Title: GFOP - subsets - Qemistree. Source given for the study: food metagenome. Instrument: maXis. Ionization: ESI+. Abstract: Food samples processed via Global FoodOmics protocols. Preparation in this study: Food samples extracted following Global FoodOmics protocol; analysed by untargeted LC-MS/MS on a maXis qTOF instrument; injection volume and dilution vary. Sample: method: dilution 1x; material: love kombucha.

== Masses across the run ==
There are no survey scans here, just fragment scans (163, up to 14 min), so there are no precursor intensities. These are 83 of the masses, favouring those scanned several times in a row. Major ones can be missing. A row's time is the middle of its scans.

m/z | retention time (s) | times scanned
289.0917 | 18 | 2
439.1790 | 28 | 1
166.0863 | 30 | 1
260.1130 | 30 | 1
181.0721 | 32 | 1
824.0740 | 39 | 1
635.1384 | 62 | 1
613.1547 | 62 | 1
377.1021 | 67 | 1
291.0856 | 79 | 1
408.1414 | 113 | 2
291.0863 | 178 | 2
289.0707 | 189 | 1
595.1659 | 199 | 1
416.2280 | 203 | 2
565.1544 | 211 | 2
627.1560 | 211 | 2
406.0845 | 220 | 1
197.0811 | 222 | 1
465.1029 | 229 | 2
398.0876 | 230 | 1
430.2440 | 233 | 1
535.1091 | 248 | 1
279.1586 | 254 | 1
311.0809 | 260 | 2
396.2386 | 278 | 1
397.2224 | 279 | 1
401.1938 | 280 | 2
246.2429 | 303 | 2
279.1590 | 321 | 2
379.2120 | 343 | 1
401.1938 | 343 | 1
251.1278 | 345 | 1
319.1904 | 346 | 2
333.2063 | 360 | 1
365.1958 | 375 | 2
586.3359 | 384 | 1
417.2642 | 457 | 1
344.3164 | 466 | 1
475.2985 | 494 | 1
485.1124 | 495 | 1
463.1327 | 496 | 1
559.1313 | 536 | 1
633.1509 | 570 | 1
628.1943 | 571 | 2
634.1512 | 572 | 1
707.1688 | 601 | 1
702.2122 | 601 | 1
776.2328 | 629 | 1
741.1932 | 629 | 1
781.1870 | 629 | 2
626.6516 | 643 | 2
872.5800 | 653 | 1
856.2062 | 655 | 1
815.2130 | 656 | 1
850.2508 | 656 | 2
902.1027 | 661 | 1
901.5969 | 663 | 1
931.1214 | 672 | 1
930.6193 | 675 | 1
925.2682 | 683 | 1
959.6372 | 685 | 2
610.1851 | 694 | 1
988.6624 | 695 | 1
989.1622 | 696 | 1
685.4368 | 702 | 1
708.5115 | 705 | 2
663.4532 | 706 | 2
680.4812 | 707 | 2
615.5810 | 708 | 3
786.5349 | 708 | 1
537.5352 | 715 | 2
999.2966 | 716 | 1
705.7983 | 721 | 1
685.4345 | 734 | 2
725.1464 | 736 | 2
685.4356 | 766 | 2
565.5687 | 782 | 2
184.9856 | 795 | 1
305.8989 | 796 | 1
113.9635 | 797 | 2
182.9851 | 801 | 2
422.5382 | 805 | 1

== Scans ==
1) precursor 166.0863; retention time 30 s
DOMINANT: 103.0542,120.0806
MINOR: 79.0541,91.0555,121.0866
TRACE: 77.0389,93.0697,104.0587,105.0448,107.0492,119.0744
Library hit: Phenylalanine; C9H11NO2; [M+H]+; NC(Cc1ccccc1)C(=O)O.
Peaks:
  79.0541 = C6H7+ (*c1ccccc1)
  93.0697 = C7H9+ (*Cc1ccccc1)
  103.0542 = C8H7+ loss of CH5NO2
  120.0806 = C8H10N+ phenylalanine immonium

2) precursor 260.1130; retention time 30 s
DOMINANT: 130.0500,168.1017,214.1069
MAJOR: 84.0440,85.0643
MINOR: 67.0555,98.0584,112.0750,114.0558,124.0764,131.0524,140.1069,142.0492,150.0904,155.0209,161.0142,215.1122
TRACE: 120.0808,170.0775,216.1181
Likely formula C11H17NO6 ([M+H]+, ion C11H18NO6+). (p = 0.78). Likely class: Carboxylic acids and derivatives.
Peaks:
  84.0440 = C4H6NO+
  85.0643 = C5H9O+
  112.0750 = C6H10NO+
  114.0558 = C5H8NO2+
  120.0808 = C8H10N+
  124.0764 = C7H10NO+
  130.0500 = C5H8NO3+
  140.1069 = C8H14NO+
  142.0492 = C6H8NO3+
  150.0904 = C9H12NO+
  168.1017 = C9H14NO2+ loss of C2H4O4
  214.1069 = C10H16NO4+ loss of CH2O2

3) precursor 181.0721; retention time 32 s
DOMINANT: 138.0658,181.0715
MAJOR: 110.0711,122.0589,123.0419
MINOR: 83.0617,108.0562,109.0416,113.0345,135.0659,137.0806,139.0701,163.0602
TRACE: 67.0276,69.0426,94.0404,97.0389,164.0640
[M+H]+ of Theobromine (C7H8N4O2); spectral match. n1(C)c(=O)[nH]c(=O)c2c1ncn2C.
Peaks:
  108.0562 = C5H6N3+ loss of C2H3NO2
  110.0711 = C5H8N3+ loss of C2HNO2
  113.0345 = C4H5N2O2+ loss of C3H4N2
  122.0589 = C5H6N4+•
  123.0419 = C5H5N3O+•
  135.0659 = C6H7N4+ loss of CH2O2
  138.0658 = C6H8N3O+ loss of HNCO
  181.0715 = precursor

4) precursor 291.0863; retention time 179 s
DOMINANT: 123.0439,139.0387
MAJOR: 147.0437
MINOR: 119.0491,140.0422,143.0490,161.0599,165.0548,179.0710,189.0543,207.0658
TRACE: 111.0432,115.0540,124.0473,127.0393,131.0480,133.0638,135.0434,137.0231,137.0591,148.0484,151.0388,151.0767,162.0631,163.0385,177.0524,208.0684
[M+H]+, C15H14O6, Oc1cc(O)c2c(c1)OC(c1ccc(O)c(O)c1)C(O)C2, epicatechin [level 2] Could also be 3`,4,4`,5,7-Pentahydroxyflavan (Oc1cc(O)c2c(c1)OC(c1ccc(O)c(O)c1)CC2O).
Peaks:
  111.0432 = C6H7O2+
  115.0540 = C9H7+
  119.0491 = C8H7O+
  123.0439 = C7H7O2+
  127.0393 = C6H7O3+
  133.0638 = C9H9O+
  135.0434 = C8H7O2+
  137.0231 = C7H5O3+
  139.0387 = C7H7O3+
  143.0490 = C10H7O+
  147.0437 = C9H7O2+
  151.0388 = C8H7O3+
  161.0599 = C10H9O2+
  163.0385 = C9H7O3+
  165.0548 = C9H9O3+
  179.0710 = C10H11O3+
  189.0543 = C11H9O3+
  207.0658 = C11H11O4+ loss of C4H4O2

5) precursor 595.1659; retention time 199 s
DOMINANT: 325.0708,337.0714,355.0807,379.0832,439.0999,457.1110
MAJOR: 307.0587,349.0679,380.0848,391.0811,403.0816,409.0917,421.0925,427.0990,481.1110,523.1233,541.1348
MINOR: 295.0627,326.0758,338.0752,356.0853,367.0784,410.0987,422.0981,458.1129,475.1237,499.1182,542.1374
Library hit: Vicenin 2; C27H30O15; [M+H]+; C1(CO)OC(c2c(O)c(C3OC(CO)C(O)C(O)C3O)c3oc(-c4ccc(O)cc4)cc(=O)c3c2O)C(O)C(O)C1O. Alternative with the same formula: 5,7-dihydroxy-3-(4-hydroxyphenyl)-6,8-bis[3,4,5-trihydroxy-6-(hydroxymethyl)oxan-2-yl]chromen-4-one (O=c1c(-c2ccc(O)cc2)coc2c(C3OC(CO)C(O)C(O)C3O)c(O)c(C3OC(CO)C(O)C(O)C3O)c(O)c12).
Peaks:
  307.0587 = C18H11O5+
  325.0708 = C18H13O6+
  337.0714 = C19H13O6+
  355.0807 = C19H15O7+
  410.0987 = C22H18O8+•
  457.1110 = C23H21O10+
  475.1237 = C23H23O11+
  481.1110 = C25H21O10+
  523.1233 = C27H23O11+
  541.1348 = C27H25O12+ loss of 3 H2O

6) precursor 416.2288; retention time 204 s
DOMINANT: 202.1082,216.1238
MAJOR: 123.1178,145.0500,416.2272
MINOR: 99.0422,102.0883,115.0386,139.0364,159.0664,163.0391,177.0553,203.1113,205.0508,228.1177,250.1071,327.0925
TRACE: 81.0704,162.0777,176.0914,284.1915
Likely formula C20H33NO8 ([M+H]+, ion C20H34NO8+). (p = 0.92).
Peaks:
  81.0704 = C6H9+
  115.0386 = C5H7O3+
  123.1178 = C9H15+
  145.0500 = C6H9O4+
  163.0391 = C9H7O3+
  176.0914 = C7H14NO4+
  177.0553 = C10H9O3+
  202.1082 = C9H16NO4+
  216.1238 = C10H18NO4+
  416.2272 = precursor
Possible structures for C20H33NO8 [M+H]+ (probability):
  COC(=O)CCC(=O)OC1CC(C)(C)N(CCOC(=O)CCC(=O)O)C(C)(C)C1 (in silico): 0.21
  not listed: 0.79

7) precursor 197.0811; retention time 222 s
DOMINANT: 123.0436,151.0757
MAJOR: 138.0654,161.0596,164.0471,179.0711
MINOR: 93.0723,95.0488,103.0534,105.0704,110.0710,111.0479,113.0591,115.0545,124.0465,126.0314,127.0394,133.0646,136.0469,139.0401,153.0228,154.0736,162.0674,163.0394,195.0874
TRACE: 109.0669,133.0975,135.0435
Likely formula C10H12O4 ([M+H]+, ion C10H13O4+). (p = 0.99).
Peaks:
  95.0488 = C6H7O+
  103.0534 = C8H7+ loss of C2H6O4
  105.0704 = C8H9+ loss of C2H4O4
  113.0591 = C6H9O2+ loss of C4H4O2
  115.0545 = C9H7+
  123.0436 = C7H7O2+ loss of C3H6O2
  126.0314 = C6H6O3+•
  127.0394 = C6H7O3+ loss of C4H6O
  133.0646 = C9H9O+ loss of CH2O2 + H2O
  135.0435 = C8H7O2+ loss of C2H6O2
  151.0757 = C9H11O2+ loss of CH2O2
  161.0596 = C10H9O2+ loss of 2 H2O
  163.0394 = C9H7O3+
  164.0471 = C9H8O3+•
  179.0711 = C10H11O3+ loss of H2O
Possible structures for C10H12O4 [M+H]+ (probability):
  Phlorisobutyrophenone, CC(C)C(=O)c1c(O)cc(O)cc1O: 0.34
  1-(2,4,6-trihydroxyphenyl)butan-1-one, CCCC(=O)c1c(O)cc(O)cc1O: 0.12
  1-(2,4,6-trihydroxyphenyl)butan-2-one, CCC(=O)Cc1c(O)cc(O)cc1O: 0.07
  2',4',5'-Trihydroxybutyrophenone, CCCC(=O)c1cc(O)c(O)cc1O: 0.06
  1-(2,4-dihydroxy-6-methoxyphenyl)propan-1-one, CCC(=O)c1c(O)cc(O)cc1OC: 0.05
  not listed: 0.36

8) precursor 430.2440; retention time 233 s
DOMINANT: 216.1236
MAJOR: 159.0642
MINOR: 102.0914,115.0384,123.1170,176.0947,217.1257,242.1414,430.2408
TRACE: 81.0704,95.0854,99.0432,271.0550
Likely COC(=O)CCC(=O)OCCN1C(C)(C)CC(OC(=O)CCC(=O)OC)CC1(C)C (C21H35NO8, [M+H]+). (p = 0.78).
Peaks:
  102.0914 = C5H12NO+
  115.0384 = C5H7O3+ (*C(=O)CCC(=O)OC)
  123.1170 = C9H15+
  159.0642 = C7H11O4+ (*CCOC(=O)CCC(=O)OC)
  216.1236 = C10H18NO4+
  430.2408 = precursor
Possible structures for C21H35NO8 [M+H]+ (probability):
  COC(=O)CCC(=O)OCCN1C(C)(C)CC(OC(=O)CCC(=O)OC)CC1(C)C: 0.78
  not listed: 0.22

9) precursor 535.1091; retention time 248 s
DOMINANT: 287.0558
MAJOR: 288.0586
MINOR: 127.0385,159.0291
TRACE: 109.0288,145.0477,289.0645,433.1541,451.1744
Tentatively UNII-Y21Y84KXUM, O=C(O)CC(=O)OCC1OC(Oc2c(-c3ccc(O)cc3)oc3cc(O)cc(O)c3c2=O)C(O)C(O)C1O or a related isomer (C24H22O14, [M+H]+). (p = 0.67). Likely class: Flavonoids.
Peaks:
  109.0288 = C6H5O2+
  127.0385 = C6H7O3+
  159.0291 = C6H7O5+
  287.0558 = C15H11O6+

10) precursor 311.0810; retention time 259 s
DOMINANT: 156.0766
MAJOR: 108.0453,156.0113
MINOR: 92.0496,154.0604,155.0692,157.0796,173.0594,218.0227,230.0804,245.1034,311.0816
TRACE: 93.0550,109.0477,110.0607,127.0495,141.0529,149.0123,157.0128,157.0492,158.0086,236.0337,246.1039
Likely Sulfadimethoxine, COc1cc(NS(=O)(=O)c2ccc(N)cc2)nc(OC)n1 (C12H14N4O4S, [M+H]+). (p = 0.79). Likely class: Benzene and substituted derivatives.
Peaks:
  92.0496 = C6H6N+ (*c1ccc(N)cc1)
  108.0453 = C6H6NO+
  154.0604 = C6H8N3O2+ (*Nc1cc(OC)nc(OC)n1)
  156.0113 = C6H6NO2S+ (*S(=O)(=O)c1ccc(N)cc1)
  156.0766 = C6H10N3O2+ (*Nc1cc(OC)nc(OC)n1)
  218.0227 = C6H8N3O4S+ (*S(=O)(=O)Nc1cc(OC)nc(OC)n1)
  245.1034 = C12H13N4O2+ loss of H2O2S
  311.0816 = precursor
Possible structures for C12H14N4O4S [M+H]+ (probability):
  Sulfadimethoxine, COc1cc(NS(=O)(=O)c2ccc(N)cc2)nc(OC)n1: 0.79
  sulphamoprine, COc1cc(OC)nc(NS(=O)(=O)c2ccc(N)cc2)n1: 0.09
  Sulfadoxine, COc1ncnc(NS(=O)(=O)c2ccc(N)cc2)c1OC: 0.05
  not listed: 0.07

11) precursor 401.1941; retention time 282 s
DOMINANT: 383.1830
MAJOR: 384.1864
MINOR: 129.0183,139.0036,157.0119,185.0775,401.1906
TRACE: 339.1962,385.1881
Likely formula C21H30O6 ([M+Na]+, ion C21H30NaO6+). (p = 0.96).
Peaks:
  129.0183 = C5H5O4+
  185.0775 = C7H14NaO4+
  383.1830 = C21H28NaO5+ loss of H2O
  401.1906 = precursor

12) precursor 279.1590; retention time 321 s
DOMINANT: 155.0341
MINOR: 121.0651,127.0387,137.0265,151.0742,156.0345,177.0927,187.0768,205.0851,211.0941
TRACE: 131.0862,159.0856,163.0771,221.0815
[M+H]+ of C16H22O4; best candidate, uncertain: CC(C)=CCC1=C(O)C(O)(CC=C(C)C)C(=O)CC1=O. (p = 0.53).
Peaks:
  121.0651 = C8H9O+
  127.0387 = C6H7O3+
  131.0862 = C10H11+
  155.0341 = C7H7O4+
  205.0851 = C12H13O3+ loss of C4H10O
Possible structures for C16H22O4 [M+H]+ (probability):
  CC(C)=CCC1=C(O)C(O)(CC=C(C)C)C(=O)CC1=O: 0.53
  not listed: 0.47

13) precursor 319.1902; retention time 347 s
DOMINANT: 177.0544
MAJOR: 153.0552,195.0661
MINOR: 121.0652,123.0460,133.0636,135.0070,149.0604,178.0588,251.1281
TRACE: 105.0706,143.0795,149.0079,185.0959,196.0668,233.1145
Likely formula C19H26O4 ([M+H]+, ion C19H27O4+). (p = 0.94).
Peaks:
  105.0706 = C8H9+
  121.0652 = C8H9O+
  149.0604 = C9H9O2+
  153.0552 = C8H9O3+
  177.0544 = C10H9O3+
  185.0959 = C13H13O+
  251.1281 = C14H19O4+ loss of C5H8

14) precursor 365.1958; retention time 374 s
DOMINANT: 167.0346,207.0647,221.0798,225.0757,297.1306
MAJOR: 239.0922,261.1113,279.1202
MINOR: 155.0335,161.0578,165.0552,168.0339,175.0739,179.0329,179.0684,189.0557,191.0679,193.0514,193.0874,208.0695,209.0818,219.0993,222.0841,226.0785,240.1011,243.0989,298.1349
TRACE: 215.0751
Likely formula C20H28O6 ([M+H]+, ion C20H29O6+). (p = 0.94).
Peaks:
  155.0335 = C7H7O4+
  165.0552 = C9H9O3+
  167.0346 = C8H7O4+
  179.0329 = C9H7O4+
  207.0647 = C11H11O4+
  221.0798 = C12H13O4+
  225.0757 = C11H13O5+
  239.0922 = C12H15O5+
  261.1113 = C15H17O4+
Possible structures for C20H28O6 [M+H]+ (probability):
  CC(C)=CCC1(O)C(=O)C(C(=O)C(C)C)=C(O)C2=C1OC(C(C)(C)O)C2: 0.18
  CC(C)=CCC1(O)C(=O)C(C(=O)C(C)C)=C(O)C2=C1OC(C)(C)C(O)C2: 0.08
  not listed: 0.74

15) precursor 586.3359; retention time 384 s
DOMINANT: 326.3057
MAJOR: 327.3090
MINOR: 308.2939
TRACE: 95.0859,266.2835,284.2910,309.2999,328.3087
A weak lead: PI-Cer 20:0;O2, C26H52NO11P, [M+H]+. (p = 0.92).
Peaks:
  308.2939 = C20H38NO+
  326.3057 = C20H40NO2+

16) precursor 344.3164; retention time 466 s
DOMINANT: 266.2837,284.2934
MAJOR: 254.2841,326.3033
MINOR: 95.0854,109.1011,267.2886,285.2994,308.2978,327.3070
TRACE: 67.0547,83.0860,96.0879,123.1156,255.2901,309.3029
Lipid Cer 20:0;O2 (C20H41NO3, [M+H]+); chains and positions are not fixed. (p = 0.93).
Peaks:
  95.0854 = C7H11+
  109.1011 = C8H13+
  254.2841 = C17H36N+ loss of C3H6O3
  266.2837 = C18H36N+ loss of C2H6O3

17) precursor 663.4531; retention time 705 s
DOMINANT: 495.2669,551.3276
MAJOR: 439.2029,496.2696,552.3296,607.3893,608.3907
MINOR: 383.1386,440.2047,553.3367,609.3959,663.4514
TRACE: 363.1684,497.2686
[M+H]+, C42H63O4P, CC(C)(C)c1ccc(OP(=O)(Oc2ccc(C(C)(C)C)cc2C(C)(C)C)Oc2ccc(C(C)(C)C)cc2C(C)(C)C)c(C(C)(C)C)c1, Tris(2,4-di-tert-butylphenyl)phosphate [level 2]. (Organic acids and derivatives > Organic phosphoric acids and derivatives).
Peaks:
  439.2029 = C26H32O4P+
  495.2669 = C30H40O4P+
  551.3276 = C34H48O4P+
  607.3893 = C38H56O4P+ loss of C4H8
  663.4514 = precursor

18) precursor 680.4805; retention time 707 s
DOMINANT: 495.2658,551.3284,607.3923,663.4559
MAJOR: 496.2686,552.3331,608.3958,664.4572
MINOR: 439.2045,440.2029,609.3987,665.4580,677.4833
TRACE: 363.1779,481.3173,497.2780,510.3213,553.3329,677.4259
Elutes with scan 17, and together they fit one molecule, C42H63O4P, as [M+H]+ there and [M+NH4]+ here. Likely Tris(2,4-di-tert-butylphenyl)phosphate, CC(C)(C)c1ccc(OP(=O)(Oc2ccc(C(C)(C)C)cc2C(C)(C)C)Oc2ccc(C(C)(C)C)cc2C(C)(C)C)c(C(C)(C)C)c1 (C42H63O4P, [M+NH4]+). (p = 0.80). Likely class: Organic phosphoric acids and derivatives.
Peaks:
  439.2045 = C26H32O4P+
  495.2658 = C30H40O4P+
  551.3284 = C34H48O4P+
  607.3923 = C38H56O4P+ loss of C4H11N
  663.4559 = C42H64O4P+ loss of NH3
Possible structures for C42H63O4P [M+NH4]+ (probability):
  Tris(2,4-di-tert-butylphenyl)phosphate, CC(C)(C)c1ccc(OP(=O)(Oc2ccc(C(C)(C)C)cc2C(C)(C)C)Oc2ccc(C(C)(C)C)cc2C(C)(C)C)c(C(C)(C)C)c1: 0.80
  not listed: 0.20

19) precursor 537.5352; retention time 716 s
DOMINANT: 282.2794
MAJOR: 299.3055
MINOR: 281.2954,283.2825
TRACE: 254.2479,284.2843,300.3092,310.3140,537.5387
Tentatively N-[2-(hexadecanoylamino)ethyl]hexadecanamide, CCCCCCCCCCCCCCCC(=O)NCCNC(=O)CCCCCCCCCCCCCCC or a related isomer (C34H68N2O2, [M+H]+). (p = 0.68). Likely class: Fatty Acyls.
Peaks:
  281.2954 = C18H37N2+
  282.2794 = C18H36NO+
  299.3055 = C18H39N2O+
  537.5387 = precursor

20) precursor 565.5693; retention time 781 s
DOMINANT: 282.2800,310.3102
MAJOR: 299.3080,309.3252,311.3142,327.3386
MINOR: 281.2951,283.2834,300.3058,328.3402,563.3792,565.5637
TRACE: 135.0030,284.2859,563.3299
Tentatively N-[2-(hexadecanoylamino)ethyl]octadecanamide, CCCCCCCCCCCCCCCCCC(=O)NCCNC(=O)CCCCCCCCCCCCCCC or a related isomer (C36H72N2O2, [M+H]+). This scan alone may not settle the call. (p = 0.64).
Peaks:
  281.2951 = C18H37N2+
  282.2800 = C18H36NO+
  309.3252 = C20H41N2+
  310.3102 = C20H40NO+
  565.5637 = precursor

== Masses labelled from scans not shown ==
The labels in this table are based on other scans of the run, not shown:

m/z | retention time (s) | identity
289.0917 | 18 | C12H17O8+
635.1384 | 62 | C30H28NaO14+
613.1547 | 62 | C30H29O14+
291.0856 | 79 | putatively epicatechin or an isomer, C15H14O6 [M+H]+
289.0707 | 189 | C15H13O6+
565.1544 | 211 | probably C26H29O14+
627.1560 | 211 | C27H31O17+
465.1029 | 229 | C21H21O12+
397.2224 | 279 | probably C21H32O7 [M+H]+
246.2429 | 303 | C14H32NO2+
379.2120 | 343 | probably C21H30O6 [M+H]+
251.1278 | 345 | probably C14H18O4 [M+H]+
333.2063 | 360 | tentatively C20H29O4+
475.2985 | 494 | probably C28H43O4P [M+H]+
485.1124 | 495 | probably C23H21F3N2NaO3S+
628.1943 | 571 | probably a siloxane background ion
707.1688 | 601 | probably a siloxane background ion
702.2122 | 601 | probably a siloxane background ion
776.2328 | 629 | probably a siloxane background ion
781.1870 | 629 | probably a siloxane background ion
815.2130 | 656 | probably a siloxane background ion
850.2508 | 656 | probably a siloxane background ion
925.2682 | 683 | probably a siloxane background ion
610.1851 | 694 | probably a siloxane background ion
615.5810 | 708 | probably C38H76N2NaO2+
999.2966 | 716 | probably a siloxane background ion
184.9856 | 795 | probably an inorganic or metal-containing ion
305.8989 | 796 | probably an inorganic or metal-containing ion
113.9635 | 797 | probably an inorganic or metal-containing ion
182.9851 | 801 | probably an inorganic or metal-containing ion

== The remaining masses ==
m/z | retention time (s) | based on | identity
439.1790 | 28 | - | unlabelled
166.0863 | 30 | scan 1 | putatively Phenylalanine, C9H11NO2 [M+H]+
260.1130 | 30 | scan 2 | probably C11H17NO6 [M+H]+
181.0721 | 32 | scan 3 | putatively Theobromine, C7H8N4O2 [M+H]+
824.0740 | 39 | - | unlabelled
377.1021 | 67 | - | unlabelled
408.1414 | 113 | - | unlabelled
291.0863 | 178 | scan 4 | putatively epicatechin or an isomer, C15H14O6 [M+H]+
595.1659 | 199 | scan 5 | putatively Vicenin 2 or an isomer, C27H30O15 [M+H]+
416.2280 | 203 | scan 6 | probably C20H33NO8 [M+H]+
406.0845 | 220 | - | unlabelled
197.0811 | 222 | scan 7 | probably C10H12O4 [M+H]+
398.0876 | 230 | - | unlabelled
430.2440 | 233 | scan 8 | likely COC(=O)CCC(=O)OCCN1C(C)(C)CC(OC(=O)CCC(=O)OC)CC1(C)C, C21H35NO8 [M+H]+, usually a lab contaminant
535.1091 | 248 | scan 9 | tentatively UNII-Y21Y84KXUM or an isomer, C24H22O14 [M+H]+
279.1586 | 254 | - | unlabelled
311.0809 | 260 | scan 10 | likely Sulfadimethoxine, C12H14N4O4S [M+H]+, often an added standard
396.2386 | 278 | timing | probably [M+NH4]+ of the molecule that gives 401.1938 (C21H30O6)
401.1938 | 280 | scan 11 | probably C21H30O6 [M+Na]+
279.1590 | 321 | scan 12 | tentatively CC(C)=CCC1=C(O)C(O)(CC=C(C)C)C(=O)CC1=O, C16H22O4 [M+H]+
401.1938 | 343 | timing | probably [M+Na]+ of the molecule that gives 379.2120 (C21H30O6)
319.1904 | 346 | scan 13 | probably C19H26O4 [M+H]+
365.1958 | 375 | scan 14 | probably C20H28O6 [M+H]+
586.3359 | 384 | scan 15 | tentatively PI-Cer 20:0;O2, C26H52NO11P [M+H]+
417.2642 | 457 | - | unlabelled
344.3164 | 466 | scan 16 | Cer 20:0;O2, C20H41NO3 [M+H]+
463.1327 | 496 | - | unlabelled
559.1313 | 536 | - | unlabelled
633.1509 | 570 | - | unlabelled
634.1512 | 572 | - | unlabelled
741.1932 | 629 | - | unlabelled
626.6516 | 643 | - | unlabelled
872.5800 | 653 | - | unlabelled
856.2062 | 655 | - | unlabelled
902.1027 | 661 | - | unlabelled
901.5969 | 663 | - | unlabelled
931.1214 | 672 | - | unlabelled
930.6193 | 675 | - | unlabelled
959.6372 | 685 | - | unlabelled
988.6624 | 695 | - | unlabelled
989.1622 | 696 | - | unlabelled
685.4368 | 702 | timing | probably [M+Na]+ of the molecule that gives 663.4532 (putatively Tris(2,4-di-tert-butylphenyl)phosphate), usually a lab contaminant
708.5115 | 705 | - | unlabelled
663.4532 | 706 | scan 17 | putatively Tris(2,4-di-tert-butylphenyl)phosphate, C42H63O4P [M+H]+, usually a lab contaminant
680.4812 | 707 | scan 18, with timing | probably [M+NH4]+ of the molecule that gives 663.4532 (putatively Tris(2,4-di-tert-butylphenyl)phosphate), usually a lab contaminant
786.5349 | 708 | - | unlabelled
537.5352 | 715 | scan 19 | tentatively N-[2-(hexadecanoylamino)ethyl]hexadecanamide or an isomer, C34H68N2O2 [M+H]+, usually a lab contaminant
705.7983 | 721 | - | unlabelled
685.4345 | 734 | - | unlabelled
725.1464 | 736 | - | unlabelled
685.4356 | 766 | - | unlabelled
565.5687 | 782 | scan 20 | tentatively N-[2-(hexadecanoylamino)ethyl]octadecanamide or an isomer, C36H72N2O2 [M+H]+, usually a lab contaminant
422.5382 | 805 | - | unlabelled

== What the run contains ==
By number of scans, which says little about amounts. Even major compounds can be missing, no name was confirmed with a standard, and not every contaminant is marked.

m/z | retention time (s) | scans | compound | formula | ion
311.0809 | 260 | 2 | likely Sulfadimethoxine, often an added standard | C12H14N4O4S | [M+H]+
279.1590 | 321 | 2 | tentatively CC(C)=CCC1=C(O)C(O)(CC=C(C)C)C(=O)CC1=O | C16H22O4 | [M+H]+
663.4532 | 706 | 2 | putatively Tris(2,4-di-tert-butylphenyl)phosphate, usually a lab contaminant | C42H63O4P | [M+H]+
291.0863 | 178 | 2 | putatively epicatechin or an isomer | C15H14O6 | [M+H]+
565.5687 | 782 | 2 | tentatively N-[2-(hexadecanoylamino)ethyl]octadecanamide or an isomer, usually a lab contaminant | C36H72N2O2 | [M+H]+
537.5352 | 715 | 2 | tentatively N-[2-(hexadecanoylamino)ethyl]hexadecanamide or an isomer, usually a lab contaminant | C34H68N2O2 | [M+H]+
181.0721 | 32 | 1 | putatively Theobromine | C7H8N4O2 | [M+H]+
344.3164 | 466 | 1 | Cer 20:0;O2 | C20H41NO3 | [M+H]+
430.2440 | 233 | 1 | likely COC(=O)CCC(=O)OCCN1C(C)(C)CC(OC(=O)CCC(=O)OC)CC1(C)C, usually a lab contaminant | C21H35NO8 | [M+H]+
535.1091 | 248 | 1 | tentatively UNII-Y21Y84KXUM or an isomer | C24H22O14 | [M+H]+
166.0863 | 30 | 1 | putatively Phenylalanine | C9H11NO2 | [M+H]+
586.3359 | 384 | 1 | tentatively PI-Cer 20:0;O2 | C26H52NO11P | [M+H]+
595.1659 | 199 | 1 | putatively Vicenin 2 or an isomer | C27H30O15 | [M+H]+